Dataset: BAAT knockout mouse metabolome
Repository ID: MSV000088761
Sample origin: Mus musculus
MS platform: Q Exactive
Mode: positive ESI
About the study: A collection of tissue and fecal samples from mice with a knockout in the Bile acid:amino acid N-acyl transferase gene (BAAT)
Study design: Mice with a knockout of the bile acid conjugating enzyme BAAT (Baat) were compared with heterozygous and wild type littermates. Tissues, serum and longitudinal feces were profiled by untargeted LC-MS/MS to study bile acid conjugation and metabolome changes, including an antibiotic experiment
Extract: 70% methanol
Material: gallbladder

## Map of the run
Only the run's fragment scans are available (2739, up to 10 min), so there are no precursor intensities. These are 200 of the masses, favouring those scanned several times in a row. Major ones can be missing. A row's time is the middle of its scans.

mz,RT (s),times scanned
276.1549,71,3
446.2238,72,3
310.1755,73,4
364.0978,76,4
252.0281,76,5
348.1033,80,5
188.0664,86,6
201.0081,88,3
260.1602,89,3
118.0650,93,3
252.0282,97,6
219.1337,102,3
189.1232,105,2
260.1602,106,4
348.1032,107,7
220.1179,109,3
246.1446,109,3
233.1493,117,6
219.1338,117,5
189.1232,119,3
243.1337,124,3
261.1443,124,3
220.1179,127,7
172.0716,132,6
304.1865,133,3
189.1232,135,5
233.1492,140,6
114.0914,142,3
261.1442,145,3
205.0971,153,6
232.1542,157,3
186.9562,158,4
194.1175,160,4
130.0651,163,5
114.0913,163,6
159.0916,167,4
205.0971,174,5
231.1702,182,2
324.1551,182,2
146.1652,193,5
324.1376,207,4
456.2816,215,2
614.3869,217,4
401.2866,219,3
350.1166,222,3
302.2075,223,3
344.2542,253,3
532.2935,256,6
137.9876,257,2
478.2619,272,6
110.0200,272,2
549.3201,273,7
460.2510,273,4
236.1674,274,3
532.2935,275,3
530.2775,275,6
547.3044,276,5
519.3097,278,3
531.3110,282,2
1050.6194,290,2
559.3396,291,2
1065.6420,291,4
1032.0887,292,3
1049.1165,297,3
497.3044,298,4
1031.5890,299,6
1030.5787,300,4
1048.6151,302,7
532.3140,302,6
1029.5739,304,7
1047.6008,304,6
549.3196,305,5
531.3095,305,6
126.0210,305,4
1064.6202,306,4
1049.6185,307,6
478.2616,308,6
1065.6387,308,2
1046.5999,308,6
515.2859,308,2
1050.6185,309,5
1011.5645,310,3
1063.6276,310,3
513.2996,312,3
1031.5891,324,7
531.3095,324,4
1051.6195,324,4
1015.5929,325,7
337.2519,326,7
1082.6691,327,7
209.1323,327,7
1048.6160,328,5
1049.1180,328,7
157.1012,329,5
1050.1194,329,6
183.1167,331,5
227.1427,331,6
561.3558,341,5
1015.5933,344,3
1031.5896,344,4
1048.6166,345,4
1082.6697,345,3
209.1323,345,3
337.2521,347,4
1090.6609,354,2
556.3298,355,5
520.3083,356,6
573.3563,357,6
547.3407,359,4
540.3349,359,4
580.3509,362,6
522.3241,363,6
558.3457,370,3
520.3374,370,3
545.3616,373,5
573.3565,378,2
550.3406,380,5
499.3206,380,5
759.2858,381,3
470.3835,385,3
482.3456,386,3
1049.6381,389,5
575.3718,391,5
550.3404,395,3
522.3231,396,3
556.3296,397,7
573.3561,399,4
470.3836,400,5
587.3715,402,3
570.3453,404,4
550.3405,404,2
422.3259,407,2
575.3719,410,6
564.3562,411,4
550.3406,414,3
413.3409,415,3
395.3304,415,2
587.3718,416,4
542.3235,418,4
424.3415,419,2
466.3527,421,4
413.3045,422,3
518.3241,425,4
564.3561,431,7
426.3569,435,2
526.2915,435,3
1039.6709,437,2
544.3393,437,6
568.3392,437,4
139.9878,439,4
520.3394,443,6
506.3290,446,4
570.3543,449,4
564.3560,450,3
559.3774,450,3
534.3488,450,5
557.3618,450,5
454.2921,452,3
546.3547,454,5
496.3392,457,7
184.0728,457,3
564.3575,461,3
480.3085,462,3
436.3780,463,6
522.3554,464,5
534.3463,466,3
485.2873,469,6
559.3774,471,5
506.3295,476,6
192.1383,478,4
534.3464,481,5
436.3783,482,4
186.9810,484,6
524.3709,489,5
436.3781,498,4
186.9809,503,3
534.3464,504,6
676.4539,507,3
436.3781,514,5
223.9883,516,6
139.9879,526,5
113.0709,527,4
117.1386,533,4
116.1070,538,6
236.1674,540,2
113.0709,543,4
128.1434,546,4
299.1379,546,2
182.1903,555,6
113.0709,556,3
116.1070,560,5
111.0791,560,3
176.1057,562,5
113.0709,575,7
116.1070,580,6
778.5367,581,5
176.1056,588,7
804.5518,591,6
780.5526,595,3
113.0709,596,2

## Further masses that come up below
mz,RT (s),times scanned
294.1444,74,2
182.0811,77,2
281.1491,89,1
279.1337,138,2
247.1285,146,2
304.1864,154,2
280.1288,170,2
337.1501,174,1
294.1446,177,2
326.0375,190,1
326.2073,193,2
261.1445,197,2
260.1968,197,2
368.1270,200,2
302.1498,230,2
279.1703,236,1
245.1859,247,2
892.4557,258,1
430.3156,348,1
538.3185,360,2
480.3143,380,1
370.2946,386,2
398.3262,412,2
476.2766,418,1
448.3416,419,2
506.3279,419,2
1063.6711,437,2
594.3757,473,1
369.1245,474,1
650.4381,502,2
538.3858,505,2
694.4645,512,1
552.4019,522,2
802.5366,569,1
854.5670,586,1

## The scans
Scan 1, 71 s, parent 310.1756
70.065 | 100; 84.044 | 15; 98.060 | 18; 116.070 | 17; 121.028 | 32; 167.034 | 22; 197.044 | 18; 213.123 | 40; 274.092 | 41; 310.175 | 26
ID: Likely Pro-Pro-Pro, O=C(O)C1CCCN1C(=O)C1CCCN1C(=O)C1CCCN1 or a close isomer (C15H23N3O4, [M+H]+).
Peak assignments:
  310.175 precursor
  213.123 C10H17N2O3+ (loss of C5H7NO)
  167.034 C8H7O4+ (loss of C7H17N3)
  121.028 C7H5O2+ (loss of C8H19N3O2)
  116.070 C5H10NO2+ (loss of C10H14N2O2)
  98.060 C5H8NO+
  84.044 C4H6NO+
  70.065 C4H8N+

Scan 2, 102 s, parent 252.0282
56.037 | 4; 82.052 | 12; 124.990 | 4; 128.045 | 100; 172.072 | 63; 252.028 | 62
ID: [M+H]+ of C6H9N3O6S, probably 2-(2-methyl-5-nitroimidazol-1-yl)ethyl hydrogen sulfate, Cc1ncc([N+](=O)[O-])n1CCOS(=O)(=O)O.
Peak assignments:
  252.028 precursor
  172.072 C6H10N3O3+ from *OCCn1c([N+](=O)[O-])cnc1C
  128.045 C4H6N3O2+ from *n1c([N+](=O)[O-])cnc1C
  124.990 C2H5O4S+ (loss of C4H5N3O2)
Candidates for C6H9N3O6S [M+H]+, with the chance of each:
  2-(2-methyl-5-nitroimidazol-1-yl)ethyl hydrogen sulfate, Cc1ncc([N+](=O)[O-])n1CCOS(=O)(=O)O 0.78
  other 0.22

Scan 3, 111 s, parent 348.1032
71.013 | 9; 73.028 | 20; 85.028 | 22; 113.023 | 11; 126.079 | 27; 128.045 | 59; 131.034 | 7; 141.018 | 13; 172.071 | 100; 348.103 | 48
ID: Likely Cc1ncc([N+](=O)[O-])n1CCOC1OC(C(=O)O)C(O)C(O)C1O or a close isomer (C12H17N3O9, [M+H]+).
Peak assignments:
  348.103 precursor
  172.071 C6H10N3O3+ (loss of C6H8O6)
  141.018 C6H5O4+
  131.034 C5H7O4+
  128.045 C4H6N3O2+
  113.023 C5H5O3+
  85.028 C4H5O2+
  73.028 C3H5O2+
  71.013 C3H3O2+

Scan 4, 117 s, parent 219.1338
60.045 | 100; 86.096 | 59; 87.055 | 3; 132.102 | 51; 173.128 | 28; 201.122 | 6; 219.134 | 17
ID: Level 2: Serylleucine | C9H18N2O4 | [M+H]+ | CC(C)CC(NC(=O)C(N)CO)C(=O)O Stereochemistry is not determined.
Peak assignments:
  219.134 precursor
  201.122 C9H17N2O3+ (loss of H2O)
  173.128 C8H17N2O2+ (loss of CH2O2)
  132.102 C6H14NO2+ (loss of C3H5NO2)
  87.055 C3H7N2O+ (loss of C6H12O3)
  86.096 C5H12N+ (loss of C4H7NO4)
  60.045 C2H6NO+ (loss of C7H13NO3)

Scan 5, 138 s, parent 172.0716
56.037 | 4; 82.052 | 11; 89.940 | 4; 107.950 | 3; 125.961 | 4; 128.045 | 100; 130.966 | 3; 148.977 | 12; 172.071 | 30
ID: Neutral formula C6H9N3O3 ([M+H]+); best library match Metronidazole, SMILES Cc1ncc([N+](=O)[O-])n1CCO.
Peak assignments:
  172.071 precursor
  128.045 C4H6N3O2+ (loss of C2H4O)

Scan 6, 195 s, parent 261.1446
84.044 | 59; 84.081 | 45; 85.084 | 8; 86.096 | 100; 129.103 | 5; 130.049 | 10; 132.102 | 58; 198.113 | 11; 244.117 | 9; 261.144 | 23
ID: Level 3: C11H20N2O5 | [M+H]+ | gamma-Glutamylleucine or isomer | CC(C)CC(NC(=O)CCC(N)C(=O)O)C(=O)O.
Peak assignments:
  261.144 precursor
  244.117 C11H18NO5+ (loss of NH3)
  198.113 C10H16NO3+ (loss of CH5NO2)
  132.102 C6H14NO2+ (loss of C5H7NO3)
  130.049 C5H8NO3+ (loss of C6H13NO2)
  86.096 C5H12N+ (loss of C6H9NO5)
  84.044 C4H6NO+ (loss of C7H15NO4)

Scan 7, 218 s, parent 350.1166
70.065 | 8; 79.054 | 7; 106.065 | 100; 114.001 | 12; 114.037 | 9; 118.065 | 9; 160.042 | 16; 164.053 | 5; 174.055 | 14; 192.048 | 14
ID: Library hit: Ampicillin; C16H19N3O4S; [M+H]+; CC1(C)SC2C(NC(=O)C(N)c3ccccc3)C(=O)N2C1C(=O)O. A positional isomer or stereoisomer could give the same spectrum.
Peak assignments:
  192.048 C10H10NOS+ (loss of C6H10N2O3)
  174.055 C10H8NO2+ (loss of C6H12N2O2S)
  164.053 C9H10NS+ (loss of C7H10N2O4)
  160.042 C6H10NO2S+ (loss of C10H10N2O2)
  118.065 C8H8N+
  114.037 C5H8NS+
  114.001 C4H4NOS+
  106.065 C7H8N+ from *C(N)c1ccccc1
  79.054 C6H7+ from *c1ccccc1
  70.065 C4H8N+

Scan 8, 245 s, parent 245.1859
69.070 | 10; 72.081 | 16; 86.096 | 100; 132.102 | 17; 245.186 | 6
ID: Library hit: H-Leu-Ile-OH; C12H24N2O3; [M+H]+; CCC(C)C(NC(=O)C(N)CC(C)C)C(=O)O. A positional isomer or stereoisomer could give the same spectrum.
Peak assignments:
  245.186 precursor
  132.102 C6H14NO2+ (loss of C6H11NO)
  86.096 C5H12N+ (loss of C7H13NO3)
  72.081 C4H10N+ (loss of C8H15NO3)
  69.070 C5H9+ (loss of C7H16N2O3)

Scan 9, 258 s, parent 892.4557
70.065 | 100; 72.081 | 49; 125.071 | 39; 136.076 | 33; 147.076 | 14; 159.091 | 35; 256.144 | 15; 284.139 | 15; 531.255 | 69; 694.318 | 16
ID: Likely CC(C)C(N)C(=O)NC(C(=O)NC(Cc1ccc(O)cc1)C(=O)N1CCCC1C(=O)NC(Cc1c[nH]c2ccccc12)C(=O)NC(C(=O)NC(CCC(N)=O)C(=O)O)C(C)O)C(C)C or a close isomer (C44H61N9O11, [M+H]+).
Peak assignments:
  694.318 C34H44N7O9+ (loss of C10H18N2O2)
  284.139 C16H18N3O2+
  256.144 C15H18N3O+
  159.091 C10H11N2+
  147.076 C5H11N2O3+
  136.076 C8H10NO+
  125.071 C6H9N2O+
  72.081 C4H10N+
  70.065 C4H8N+

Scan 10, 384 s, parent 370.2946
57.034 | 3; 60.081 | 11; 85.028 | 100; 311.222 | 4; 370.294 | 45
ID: acylcarnitine; CAR 14:1; C21H39NO4; [M+H]+. The chain is known only by its carbons and double bonds.
Peak assignments:
  370.294 precursor
  85.028 C4H5O2+
  60.081 C3H10N+

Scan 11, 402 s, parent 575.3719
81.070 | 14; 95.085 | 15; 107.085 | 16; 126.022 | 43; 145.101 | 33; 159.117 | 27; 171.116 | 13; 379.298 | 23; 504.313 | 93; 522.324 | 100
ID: [M+NH4]+ of C29H51NO7S; a weak lead is CC(CCCC(C)C1CCC2C3C(O)CC4CC(O)CCC4(C)C3CC(O)C12C)C(=O)NCCS(=O)(=O)O or something close to it.
Peak assignments:
  522.324 C29H48NO5S+ (loss of 2 H2O + NH3)
  504.313 C29H46NO4S+
  171.116 C13H15+
  159.117 C12H15+
  145.101 C11H13+
  126.022 C2H8NO3S+
  107.085 C8H11+
  95.085 C7H11+
  81.070 C6H9+
Candidates for C29H51NO7S [M+NH4]+, with the chance of each:
  CC(CCCC(C)C1CCC2C3C(O)CC4CC(O)CCC4(C)C3CC(O)C12C)C(=O)NCCS(=O)(=O)O 0.27
  CC(CCCC(C)C1CCC2C3C(O)CC4CC(O)CC(O)C4(C)C3CCC12C)C(=O)NCCS(=O)(=O)O 0.03
  other 0.70

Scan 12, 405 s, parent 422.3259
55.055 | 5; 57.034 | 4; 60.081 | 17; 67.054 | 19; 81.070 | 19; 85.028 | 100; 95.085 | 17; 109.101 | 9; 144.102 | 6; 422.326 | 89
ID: acylcarnitine; CAR 18:3; C25H43NO4; [M+H]+.
Peak assignments:
  422.326 precursor
  144.102 C7H14NO2+
  109.101 C8H13+
  95.085 C7H11+
  85.028 C4H5O2+
  81.070 C6H9+
  67.054 C5H7+
  60.081 C3H10N+
  57.034 C3H5O+
  55.055 C4H7+

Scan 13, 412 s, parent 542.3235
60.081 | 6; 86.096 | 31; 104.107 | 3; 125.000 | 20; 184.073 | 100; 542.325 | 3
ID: Lipid: LPC 20:5 (C28H48NO7P, [M+H]+).
Peak assignments:
  542.325 precursor
  184.073 C5H15NO4P+
  125.000 C2H6O4P+
  86.096 C5H12N+
  60.081 C3H10N+

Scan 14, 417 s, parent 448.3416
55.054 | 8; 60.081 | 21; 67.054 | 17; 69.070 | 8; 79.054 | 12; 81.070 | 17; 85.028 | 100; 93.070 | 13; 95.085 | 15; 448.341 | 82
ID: CAR 20:4, C27H45NO4, [M+H]+ (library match).
Peak assignments:
  448.341 precursor
  95.085 C7H11+
  93.070 C7H9+
  85.028 C4H5O2+
  81.070 C6H9+
  79.054 C6H7+
  69.070 C5H9+
  67.054 C5H7+
  60.081 C3H10N+
  55.054 C4H7+

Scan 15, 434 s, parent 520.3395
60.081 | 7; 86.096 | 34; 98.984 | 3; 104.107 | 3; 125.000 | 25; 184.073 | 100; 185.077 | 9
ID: [M+H]+ of LPC 18:2, C26H50NO7P (rule-based lipid annotation). Double-bond position and branching are not determined.
Peak assignments:
  184.073 C5H15NO4P+
  125.000 C2H6O4P+
  86.096 C5H12N+
  60.081 C3H10N+

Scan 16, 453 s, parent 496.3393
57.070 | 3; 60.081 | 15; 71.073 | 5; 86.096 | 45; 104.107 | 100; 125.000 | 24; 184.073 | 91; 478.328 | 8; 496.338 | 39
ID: Fragments are those of a lysophosphatidylcholine. Mass fits LPC 16:0, C24H50NO7P, as [M+H]+.
Peak assignments:
  496.338 precursor
  478.328 C24H49NO6P+ (loss of H2O)
  184.073 C5H15NO4P+
  125.000 C2H6O4P+
  104.107 C5H14NO+
  86.096 C5H12N+
  60.081 C3H10N+

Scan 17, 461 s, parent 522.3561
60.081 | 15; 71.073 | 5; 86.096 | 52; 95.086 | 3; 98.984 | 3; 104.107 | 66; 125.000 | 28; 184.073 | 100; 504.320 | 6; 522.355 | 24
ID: LPC 18:1, C26H52NO7P, [M+H]+; lysophosphatidylcholine by its class-specific fragments. The chain is known only by its carbons and double bonds.
Peak assignments:
  522.355 precursor
  184.073 C5H15NO4P+
  125.000 C2H6O4P+
  104.107 C5H14NO+
  86.096 C5H12N+
  60.081 C3H10N+

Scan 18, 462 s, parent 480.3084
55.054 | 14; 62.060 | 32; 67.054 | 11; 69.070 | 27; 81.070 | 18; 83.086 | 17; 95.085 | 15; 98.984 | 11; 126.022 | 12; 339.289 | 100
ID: Level 3: LPE 18:1 | C23H46NO7P | [M+H]+. Double-bond position and branching are not determined.
Peak assignments:
  339.289 C21H39O3+ (loss of C2H8NO4P)
  98.984 H4O4P+
  95.085 C7H11+
  83.086 C6H11+
  81.070 C6H9+
  69.070 C5H9+
  67.054 C5H7+
  62.060 C2H8NO+
  55.054 C4H7+

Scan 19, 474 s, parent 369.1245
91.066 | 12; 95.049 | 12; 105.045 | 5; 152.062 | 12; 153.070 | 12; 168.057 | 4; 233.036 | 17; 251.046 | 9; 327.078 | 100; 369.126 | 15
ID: [M+H]+ of C21H21O4P; a weak lead is diphenyl (4-propan-2-ylphenyl) phosphate, CC(C)c1ccc(OP(=O)(Oc2ccccc2)Oc2ccccc2)cc1 or something close to it. Likely class: Organic phosphoric acids and derivatives.
Peak assignments:
  369.126 precursor
  327.078 C18H16O4P+ (loss of C3H6)
  251.046 C12H12O4P+ (loss of C9H10)
  233.036 C12H10O3P+ (loss of C9H12O)
  153.070 C12H9+
  152.062 C12H8+•
  95.049 C6H7O+

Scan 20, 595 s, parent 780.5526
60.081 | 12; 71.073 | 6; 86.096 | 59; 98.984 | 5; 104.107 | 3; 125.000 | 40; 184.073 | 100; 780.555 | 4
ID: Lipid: PC 36:5 (C44H78NO8P, [M+H]+). Sum composition; the individual chains are not resolved.
Peak assignments:
  780.555 precursor
  184.073 C5H15NO4P+
  125.000 C2H6O4P+
  98.984 H4O4P+
  86.096 C5H12N+
  60.081 C3H10N+

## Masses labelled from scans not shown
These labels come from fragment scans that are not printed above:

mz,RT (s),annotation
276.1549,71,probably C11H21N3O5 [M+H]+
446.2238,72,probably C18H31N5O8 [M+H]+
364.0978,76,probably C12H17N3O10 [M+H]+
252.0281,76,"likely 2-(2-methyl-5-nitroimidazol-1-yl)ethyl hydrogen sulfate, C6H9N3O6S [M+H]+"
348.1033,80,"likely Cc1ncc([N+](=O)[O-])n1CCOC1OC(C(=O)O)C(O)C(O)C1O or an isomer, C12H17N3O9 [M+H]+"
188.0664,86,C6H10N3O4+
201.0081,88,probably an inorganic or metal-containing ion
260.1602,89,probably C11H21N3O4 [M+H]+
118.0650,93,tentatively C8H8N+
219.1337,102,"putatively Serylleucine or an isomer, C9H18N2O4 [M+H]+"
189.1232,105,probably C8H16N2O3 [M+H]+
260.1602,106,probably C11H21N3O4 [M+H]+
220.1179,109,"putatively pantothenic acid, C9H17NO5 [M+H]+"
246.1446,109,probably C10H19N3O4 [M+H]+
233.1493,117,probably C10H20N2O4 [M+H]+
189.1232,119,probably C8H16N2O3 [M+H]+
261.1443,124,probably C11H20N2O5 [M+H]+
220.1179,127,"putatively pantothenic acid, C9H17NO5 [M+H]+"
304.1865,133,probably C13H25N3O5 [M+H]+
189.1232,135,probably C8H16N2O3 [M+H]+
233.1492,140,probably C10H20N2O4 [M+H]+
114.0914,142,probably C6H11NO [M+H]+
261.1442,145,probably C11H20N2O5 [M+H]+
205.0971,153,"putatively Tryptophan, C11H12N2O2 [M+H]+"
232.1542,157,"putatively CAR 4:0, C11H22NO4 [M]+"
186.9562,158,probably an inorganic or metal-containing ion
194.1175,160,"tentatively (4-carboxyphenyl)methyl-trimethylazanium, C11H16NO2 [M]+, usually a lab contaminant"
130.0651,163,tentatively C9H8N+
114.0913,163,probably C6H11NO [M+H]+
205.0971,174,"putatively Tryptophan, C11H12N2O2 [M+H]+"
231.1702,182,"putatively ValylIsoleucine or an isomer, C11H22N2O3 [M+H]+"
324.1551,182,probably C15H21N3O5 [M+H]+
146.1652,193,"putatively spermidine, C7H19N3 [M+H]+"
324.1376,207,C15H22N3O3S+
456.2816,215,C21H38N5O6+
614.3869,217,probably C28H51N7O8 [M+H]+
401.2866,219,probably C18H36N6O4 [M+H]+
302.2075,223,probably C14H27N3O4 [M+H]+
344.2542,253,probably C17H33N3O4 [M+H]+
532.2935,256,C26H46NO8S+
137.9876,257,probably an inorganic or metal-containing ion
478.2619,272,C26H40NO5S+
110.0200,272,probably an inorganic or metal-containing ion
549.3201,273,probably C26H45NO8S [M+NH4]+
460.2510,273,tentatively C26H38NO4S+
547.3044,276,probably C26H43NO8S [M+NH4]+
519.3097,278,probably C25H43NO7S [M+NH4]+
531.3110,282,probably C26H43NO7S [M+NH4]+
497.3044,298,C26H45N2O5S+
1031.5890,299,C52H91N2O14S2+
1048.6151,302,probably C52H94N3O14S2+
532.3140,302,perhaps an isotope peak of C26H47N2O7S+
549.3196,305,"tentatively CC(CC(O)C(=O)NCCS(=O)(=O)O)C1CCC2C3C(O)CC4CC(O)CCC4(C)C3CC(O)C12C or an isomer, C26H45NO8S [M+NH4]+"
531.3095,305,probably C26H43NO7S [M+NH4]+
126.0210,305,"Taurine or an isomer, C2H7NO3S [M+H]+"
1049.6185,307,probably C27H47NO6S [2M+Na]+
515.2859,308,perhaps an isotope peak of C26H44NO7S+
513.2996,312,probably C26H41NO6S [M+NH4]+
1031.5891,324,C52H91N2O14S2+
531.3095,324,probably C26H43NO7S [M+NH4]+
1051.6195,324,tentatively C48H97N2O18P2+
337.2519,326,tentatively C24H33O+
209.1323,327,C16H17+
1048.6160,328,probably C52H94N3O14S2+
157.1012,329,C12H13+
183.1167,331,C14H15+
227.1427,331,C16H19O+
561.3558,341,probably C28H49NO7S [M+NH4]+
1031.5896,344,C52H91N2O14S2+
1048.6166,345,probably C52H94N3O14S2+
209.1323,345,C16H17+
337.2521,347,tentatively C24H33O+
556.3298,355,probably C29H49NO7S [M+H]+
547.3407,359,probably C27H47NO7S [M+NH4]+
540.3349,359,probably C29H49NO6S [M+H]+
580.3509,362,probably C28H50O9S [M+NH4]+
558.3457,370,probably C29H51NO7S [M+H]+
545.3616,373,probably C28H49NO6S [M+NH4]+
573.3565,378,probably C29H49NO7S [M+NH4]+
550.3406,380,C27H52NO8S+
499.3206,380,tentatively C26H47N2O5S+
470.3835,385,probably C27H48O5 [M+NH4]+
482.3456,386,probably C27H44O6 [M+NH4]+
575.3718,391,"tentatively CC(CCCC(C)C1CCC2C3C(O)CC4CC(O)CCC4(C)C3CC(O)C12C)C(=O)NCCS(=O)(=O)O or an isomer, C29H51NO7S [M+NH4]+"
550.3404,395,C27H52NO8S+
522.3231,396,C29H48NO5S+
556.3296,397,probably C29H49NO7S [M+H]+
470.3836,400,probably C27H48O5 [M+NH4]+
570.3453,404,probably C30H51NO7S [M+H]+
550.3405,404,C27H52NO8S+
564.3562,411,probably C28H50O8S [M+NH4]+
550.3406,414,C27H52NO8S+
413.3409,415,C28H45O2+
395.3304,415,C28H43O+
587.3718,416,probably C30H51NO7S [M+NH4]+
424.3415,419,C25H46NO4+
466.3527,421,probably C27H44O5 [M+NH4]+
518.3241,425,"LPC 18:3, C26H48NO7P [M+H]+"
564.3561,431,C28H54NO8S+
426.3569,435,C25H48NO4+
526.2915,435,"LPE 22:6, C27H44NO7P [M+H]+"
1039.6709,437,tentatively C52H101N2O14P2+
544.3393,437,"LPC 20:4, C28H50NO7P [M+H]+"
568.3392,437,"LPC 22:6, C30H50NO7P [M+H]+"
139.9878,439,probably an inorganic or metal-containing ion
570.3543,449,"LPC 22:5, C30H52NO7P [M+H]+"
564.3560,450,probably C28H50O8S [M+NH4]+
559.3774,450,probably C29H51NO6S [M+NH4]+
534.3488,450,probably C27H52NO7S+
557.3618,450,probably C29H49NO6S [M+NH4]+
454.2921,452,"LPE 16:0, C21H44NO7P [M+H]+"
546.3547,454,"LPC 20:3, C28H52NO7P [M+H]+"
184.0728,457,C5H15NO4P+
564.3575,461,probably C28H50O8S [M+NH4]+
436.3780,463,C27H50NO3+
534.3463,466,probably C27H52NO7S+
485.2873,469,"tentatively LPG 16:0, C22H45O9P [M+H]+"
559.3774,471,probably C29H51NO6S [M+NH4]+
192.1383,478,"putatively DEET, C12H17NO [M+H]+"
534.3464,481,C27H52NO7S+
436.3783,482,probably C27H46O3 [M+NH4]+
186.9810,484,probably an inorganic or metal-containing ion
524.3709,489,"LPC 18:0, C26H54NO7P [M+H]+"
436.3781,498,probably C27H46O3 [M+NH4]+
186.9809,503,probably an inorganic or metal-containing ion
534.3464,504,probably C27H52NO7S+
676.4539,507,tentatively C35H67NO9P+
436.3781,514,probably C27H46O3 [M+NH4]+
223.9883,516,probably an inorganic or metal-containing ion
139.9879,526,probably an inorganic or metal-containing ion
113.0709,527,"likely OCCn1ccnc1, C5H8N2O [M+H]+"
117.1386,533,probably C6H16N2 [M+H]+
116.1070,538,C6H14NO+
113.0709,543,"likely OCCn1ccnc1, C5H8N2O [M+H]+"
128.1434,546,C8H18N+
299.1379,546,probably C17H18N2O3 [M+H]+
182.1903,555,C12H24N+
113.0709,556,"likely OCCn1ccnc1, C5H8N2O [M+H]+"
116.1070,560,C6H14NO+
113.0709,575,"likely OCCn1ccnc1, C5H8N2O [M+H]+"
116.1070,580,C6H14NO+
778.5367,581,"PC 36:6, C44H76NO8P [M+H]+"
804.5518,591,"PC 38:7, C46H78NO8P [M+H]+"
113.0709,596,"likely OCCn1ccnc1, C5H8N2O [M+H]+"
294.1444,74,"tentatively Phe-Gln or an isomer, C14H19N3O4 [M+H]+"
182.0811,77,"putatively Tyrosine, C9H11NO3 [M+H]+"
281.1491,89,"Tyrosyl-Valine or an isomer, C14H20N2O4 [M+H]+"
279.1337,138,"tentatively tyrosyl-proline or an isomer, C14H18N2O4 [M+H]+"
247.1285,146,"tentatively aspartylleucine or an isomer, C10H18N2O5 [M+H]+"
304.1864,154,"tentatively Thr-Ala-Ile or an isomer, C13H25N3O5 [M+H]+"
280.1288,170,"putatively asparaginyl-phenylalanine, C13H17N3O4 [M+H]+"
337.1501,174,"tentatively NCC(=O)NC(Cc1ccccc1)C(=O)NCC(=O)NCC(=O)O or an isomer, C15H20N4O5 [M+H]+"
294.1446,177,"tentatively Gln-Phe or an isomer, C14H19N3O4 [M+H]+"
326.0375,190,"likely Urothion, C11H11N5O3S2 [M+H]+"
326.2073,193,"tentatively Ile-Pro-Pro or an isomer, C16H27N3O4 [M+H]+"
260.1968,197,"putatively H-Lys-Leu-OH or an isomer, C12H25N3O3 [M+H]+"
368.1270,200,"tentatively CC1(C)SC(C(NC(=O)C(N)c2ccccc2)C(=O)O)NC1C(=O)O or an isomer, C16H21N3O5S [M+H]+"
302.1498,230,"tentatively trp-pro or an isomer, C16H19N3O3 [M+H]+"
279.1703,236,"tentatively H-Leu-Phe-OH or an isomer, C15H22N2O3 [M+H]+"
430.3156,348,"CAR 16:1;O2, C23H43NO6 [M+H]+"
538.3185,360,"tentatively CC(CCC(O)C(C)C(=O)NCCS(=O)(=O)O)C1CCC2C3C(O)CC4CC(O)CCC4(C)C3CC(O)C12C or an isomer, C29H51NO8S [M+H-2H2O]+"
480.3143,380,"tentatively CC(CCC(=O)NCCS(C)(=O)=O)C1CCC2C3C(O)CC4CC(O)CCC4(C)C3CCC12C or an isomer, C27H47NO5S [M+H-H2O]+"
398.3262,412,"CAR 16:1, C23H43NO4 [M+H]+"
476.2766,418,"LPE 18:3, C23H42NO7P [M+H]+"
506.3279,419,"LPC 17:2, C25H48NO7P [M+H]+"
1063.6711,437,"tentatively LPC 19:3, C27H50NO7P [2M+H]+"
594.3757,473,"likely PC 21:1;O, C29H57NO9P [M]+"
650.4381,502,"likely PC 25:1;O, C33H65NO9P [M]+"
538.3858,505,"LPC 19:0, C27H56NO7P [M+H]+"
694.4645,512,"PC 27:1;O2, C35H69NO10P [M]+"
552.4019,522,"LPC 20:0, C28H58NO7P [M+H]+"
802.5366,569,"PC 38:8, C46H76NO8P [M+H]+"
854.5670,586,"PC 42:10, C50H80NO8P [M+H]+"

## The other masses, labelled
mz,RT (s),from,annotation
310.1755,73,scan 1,"likely Pro-Pro-Pro or an isomer, C15H23N3O4 [M+H]+"
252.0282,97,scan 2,"likely 2-(2-methyl-5-nitroimidazol-1-yl)ethyl hydrogen sulfate, C6H9N3O6S [M+H]+"
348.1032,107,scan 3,"likely Cc1ncc([N+](=O)[O-])n1CCOC1OC(C(=O)O)C(O)C(O)C1O or an isomer, C12H17N3O9 [M+H]+"
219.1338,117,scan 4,"putatively Serylleucine or an isomer, C9H18N2O4 [M+H]+"
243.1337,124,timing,probably [M+H-H2O]+ of the molecule that gives 261.1443 (C11H20N2O5)
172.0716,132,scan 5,"putatively Metronidazole, C6H9N3O3 [M+H]+"
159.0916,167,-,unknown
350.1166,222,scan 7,"putatively Ampicillin, C16H19N3O4S [M+H]+"
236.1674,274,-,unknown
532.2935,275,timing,probably [M+H]+ of the molecule that gives 549.3201 (C26H45NO8S)
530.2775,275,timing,probably [M+H]+ of the molecule that gives 547.3044 (C26H43NO8S)
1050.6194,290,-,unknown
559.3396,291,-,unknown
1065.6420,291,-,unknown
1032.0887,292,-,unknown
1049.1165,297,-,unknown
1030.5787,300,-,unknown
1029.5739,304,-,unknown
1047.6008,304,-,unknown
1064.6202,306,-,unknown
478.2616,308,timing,probably [M+H-H2O]+ of the molecule that gives 513.2996 (C26H41NO6S)
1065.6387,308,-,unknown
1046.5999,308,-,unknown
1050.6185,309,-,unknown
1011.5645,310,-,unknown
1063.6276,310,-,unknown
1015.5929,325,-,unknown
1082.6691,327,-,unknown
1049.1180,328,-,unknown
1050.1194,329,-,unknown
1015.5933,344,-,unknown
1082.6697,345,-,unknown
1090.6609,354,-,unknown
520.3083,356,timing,probably [M+H-2H2O]+ of the molecule that gives 556.3298 (C29H49NO7S)
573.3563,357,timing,probably [M+NH4]+ of the molecule that gives 556.3298 (C29H49NO7S)
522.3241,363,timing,probably [M+H-H2O]+ of the molecule that gives 540.3349 (C29H49NO6S)
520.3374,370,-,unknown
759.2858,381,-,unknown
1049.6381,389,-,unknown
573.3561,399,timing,probably [M+NH4]+ of the molecule that gives 556.3296 (C29H49NO7S)
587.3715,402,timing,probably [M+NH4]+ of the molecule that gives 570.3453 (C30H51NO7S)
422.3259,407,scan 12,"CAR 18:3, C25H43NO4 [M+H]+"
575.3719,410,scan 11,"tentatively CC(CCCC(C)C1CCC2C3C(O)CC4CC(O)CCC4(C)C3CC(O)C12C)C(=O)NCCS(=O)(=O)O or an isomer, C29H51NO7S [M+NH4]+"
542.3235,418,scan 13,"LPC 20:5, C28H48NO7P [M+H]+"
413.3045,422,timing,probably [M+H-2H2O]+ of the molecule that gives 466.3527 (C27H44O5)
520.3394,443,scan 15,"LPC 18:2, C26H50NO7P [M+H]+"
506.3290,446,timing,probably [M+H-2H2O]+ of the molecule that gives 559.3774 (C29H51NO6S)
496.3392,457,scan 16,"LPC 16:0, C24H50NO7P [M+H]+"
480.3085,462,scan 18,"LPE 18:1, C23H46NO7P [M+H]+"
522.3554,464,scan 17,"LPC 18:1, C26H52NO7P [M+H]+"
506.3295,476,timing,probably [M+H-2H2O]+ of the molecule that gives 559.3774 (C29H51NO6S)
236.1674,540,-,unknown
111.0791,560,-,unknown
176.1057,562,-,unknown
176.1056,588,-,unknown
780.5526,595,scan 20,"PC 36:5, C44H78NO8P [M+H]+"
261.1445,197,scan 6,"tentatively gamma-Glutamylleucine or an isomer, C11H20N2O5 [M+H]+"
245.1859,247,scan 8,"putatively H-Leu-Ile-OH or an isomer, C12H24N2O3 [M+H]+"
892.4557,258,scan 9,"likely CC(C)C(N)C(=O)NC(C(=O)NC(Cc1ccc(O)cc1)C(=O)N1CCCC1C(=O)NC(Cc1c[nH]c2ccccc12)C(=O)NC(C(=O)NC(CCC(N)=O)C(=O)O)C(C)O)C(C)C or an isomer, C44H61N9O11 [M+H]+"
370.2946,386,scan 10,"CAR 14:1, C21H39NO4 [M+H]+"
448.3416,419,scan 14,"putatively CAR 20:4, C27H45NO4 [M+H]+"
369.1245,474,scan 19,"tentatively diphenyl (4-propan-2-ylphenyl) phosphate or an isomer, C21H21O4P [M+H]+, usually a lab contaminant"

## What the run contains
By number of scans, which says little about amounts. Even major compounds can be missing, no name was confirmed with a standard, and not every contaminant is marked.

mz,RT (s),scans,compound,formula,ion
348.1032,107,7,likely Cc1ncc([N+](=O)[O-])n1CCOC1OC(C(=O)O)C(O)C(O)C1O or an isomer,C12H17N3O9,[M+H]+
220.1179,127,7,putatively pantothenic acid,C9H17NO5,[M+H]+
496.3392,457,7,LPC 16:0,C24H50NO7P,[M+H]+
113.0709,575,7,likely OCCn1ccnc1,C5H8N2O,[M+H]+
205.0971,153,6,putatively Tryptophan,C11H12N2O2,[M+H]+
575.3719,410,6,tentatively CC(CCCC(C)C1CCC2C3C(O)CC4CC(O)CCC4(C)C3CC(O)C12C)C(=O)NCCS(=O)(=O)O or an isomer,C29H51NO7S,[M+NH4]+
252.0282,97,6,likely 2-(2-methyl-5-nitroimidazol-1-yl)ethyl hydrogen sulfate,C6H9N3O6S,[M+H]+
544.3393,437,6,LPC 20:4,C28H50NO7P,[M+H]+
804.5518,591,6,PC 38:7,C46H78NO8P,[M+H]+
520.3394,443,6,LPC 18:2,C26H50NO7P,[M+H]+
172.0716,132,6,putatively Metronidazole,C6H9N3O3,[M+H]+
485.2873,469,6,tentatively LPG 16:0,C22H45O9P,[M+H]+
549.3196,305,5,tentatively CC(CC(O)C(=O)NCCS(=O)(=O)O)C1CCC2C3C(O)CC4CC(O)CCC4(C)C3CC(O)C12C or an isomer,C26H45NO8S,[M+NH4]+
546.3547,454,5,LPC 20:3,C28H52NO7P,[M+H]+
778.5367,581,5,PC 36:6,C44H76NO8P,[M+H]+
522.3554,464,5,LPC 18:1,C26H52NO7P,[M+H]+
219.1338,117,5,putatively Serylleucine or an isomer,C9H18N2O4,[M+H]+
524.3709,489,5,LPC 18:0,C26H54NO7P,[M+H]+
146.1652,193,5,putatively spermidine,C7H19N3,[M+H]+
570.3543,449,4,LPC 22:5,C30H52NO7P,[M+H]+
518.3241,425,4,LPC 18:3,C26H48NO7P,[M+H]+
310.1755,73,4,likely Pro-Pro-Pro or an isomer,C15H23N3O4,[M+H]+
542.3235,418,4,LPC 20:5,C28H48NO7P,[M+H]+
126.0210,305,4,Taurine or an isomer,C2H7NO3S,[M+H]+
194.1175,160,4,"tentatively (4-carboxyphenyl)methyl-trimethylazanium, usually a lab contaminant",C11H16NO2,[M]+
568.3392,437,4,LPC 22:6,C30H50NO7P,[M+H]+
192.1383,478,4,putatively DEET,C12H17NO,[M+H]+
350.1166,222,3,putatively Ampicillin,C16H19N3O4S,[M+H]+
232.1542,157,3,putatively CAR 4:0,C11H22NO4,[M]+
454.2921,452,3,LPE 16:0,C21H44NO7P,[M+H]+
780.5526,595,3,PC 36:5,C44H78NO8P,[M+H]+
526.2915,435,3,LPE 22:6,C27H44NO7P,[M+H]+
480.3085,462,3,LPE 18:1,C23H46NO7P,[M+H]+
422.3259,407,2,CAR 18:3,C25H43NO4,[M+H]+
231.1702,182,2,putatively ValylIsoleucine or an isomer,C11H22N2O3,[M+H]+
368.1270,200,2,tentatively CC1(C)SC(C(NC(=O)C(N)c2ccccc2)C(=O)O)NC1C(=O)O or an isomer,C16H21N3O5S,[M+H]+
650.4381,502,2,likely PC 25:1;O,C33H65NO9P,[M]+
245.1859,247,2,putatively H-Leu-Ile-OH or an isomer,C12H24N2O3,[M+H]+
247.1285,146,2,tentatively aspartylleucine or an isomer,C10H18N2O5,[M+H]+
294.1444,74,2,tentatively Phe-Gln or an isomer,C14H19N3O4,[M+H]+
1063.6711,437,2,tentatively LPC 19:3,C27H50NO7P,[2M+H]+
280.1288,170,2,putatively asparaginyl-phenylalanine,C13H17N3O4,[M+H]+
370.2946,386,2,CAR 14:1,C21H39NO4,[M+H]+
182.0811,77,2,putatively Tyrosine,C9H11NO3,[M+H]+
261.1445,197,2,tentatively gamma-Glutamylleucine or an isomer,C11H20N2O5,[M+H]+
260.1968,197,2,putatively H-Lys-Leu-OH or an isomer,C12H25N3O3,[M+H]+
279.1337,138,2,tentatively tyrosyl-proline or an isomer,C14H18N2O4,[M+H]+
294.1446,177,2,tentatively Gln-Phe or an isomer,C14H19N3O4,[M+H]+
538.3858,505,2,LPC 19:0,C27H56NO7P,[M+H]+
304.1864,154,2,tentatively Thr-Ala-Ile or an isomer,C13H25N3O5,[M+H]+
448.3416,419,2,putatively CAR 20:4,C27H45NO4,[M+H]+
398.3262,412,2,CAR 16:1,C23H43NO4,[M+H]+
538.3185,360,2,tentatively CC(CCC(O)C(C)C(=O)NCCS(=O)(=O)O)C1CCC2C3C(O)CC4CC(O)CCC4(C)C3CC(O)C12C or an isomer,C29H51NO8S,[M+H-2H2O]+
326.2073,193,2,tentatively Ile-Pro-Pro or an isomer,C16H27N3O4,[M+H]+
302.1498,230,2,tentatively trp-pro or an isomer,C16H19N3O3,[M+H]+
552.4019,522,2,LPC 20:0,C28H58NO7P,[M+H]+
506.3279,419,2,LPC 17:2,C25H48NO7P,[M+H]+
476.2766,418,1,LPE 18:3,C23H42NO7P,[M+H]+
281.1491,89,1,Tyrosyl-Valine or an isomer,C14H20N2O4,[M+H]+
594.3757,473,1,likely PC 21:1;O,C29H57NO9P,[M]+
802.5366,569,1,PC 38:8,C46H76NO8P,[M+H]+
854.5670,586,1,PC 42:10,C50H80NO8P,[M+H]+
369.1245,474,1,"tentatively diphenyl (4-propan-2-ylphenyl) phosphate or an isomer, usually a lab contaminant",C21H21O4P,[M+H]+
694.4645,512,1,PC 27:1;O2,C35H69NO10P,[M]+
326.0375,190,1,likely Urothion,C11H11N5O3S2,[M+H]+
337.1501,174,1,tentatively NCC(=O)NC(Cc1ccccc1)C(=O)NCC(=O)NCC(=O)O or an isomer,C15H20N4O5,[M+H]+
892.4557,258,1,likely CC(C)C(N)C(=O)NC(C(=O)NC(Cc1ccc(O)cc1)C(=O)N1CCCC1C(=O)NC(Cc1c[nH]c2ccccc12)C(=O)NC(C(=O)NC(CCC(N)=O)C(=O)O)C(C)O)C(C)C or an isomer,C44H61N9O11,[M+H]+
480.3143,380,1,tentatively CC(CCC(=O)NCCS(C)(=O)=O)C1CCC2C3C(O)CC4CC(O)CCC4(C)C3CCC12C or an isomer,C27H47NO5S,[M+H-H2O]+
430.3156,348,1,CAR 16:1;O2,C23H43NO6,[M+H]+
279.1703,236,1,tentatively H-Leu-Phe-OH or an isomer,C15H22N2O3,[M+H]+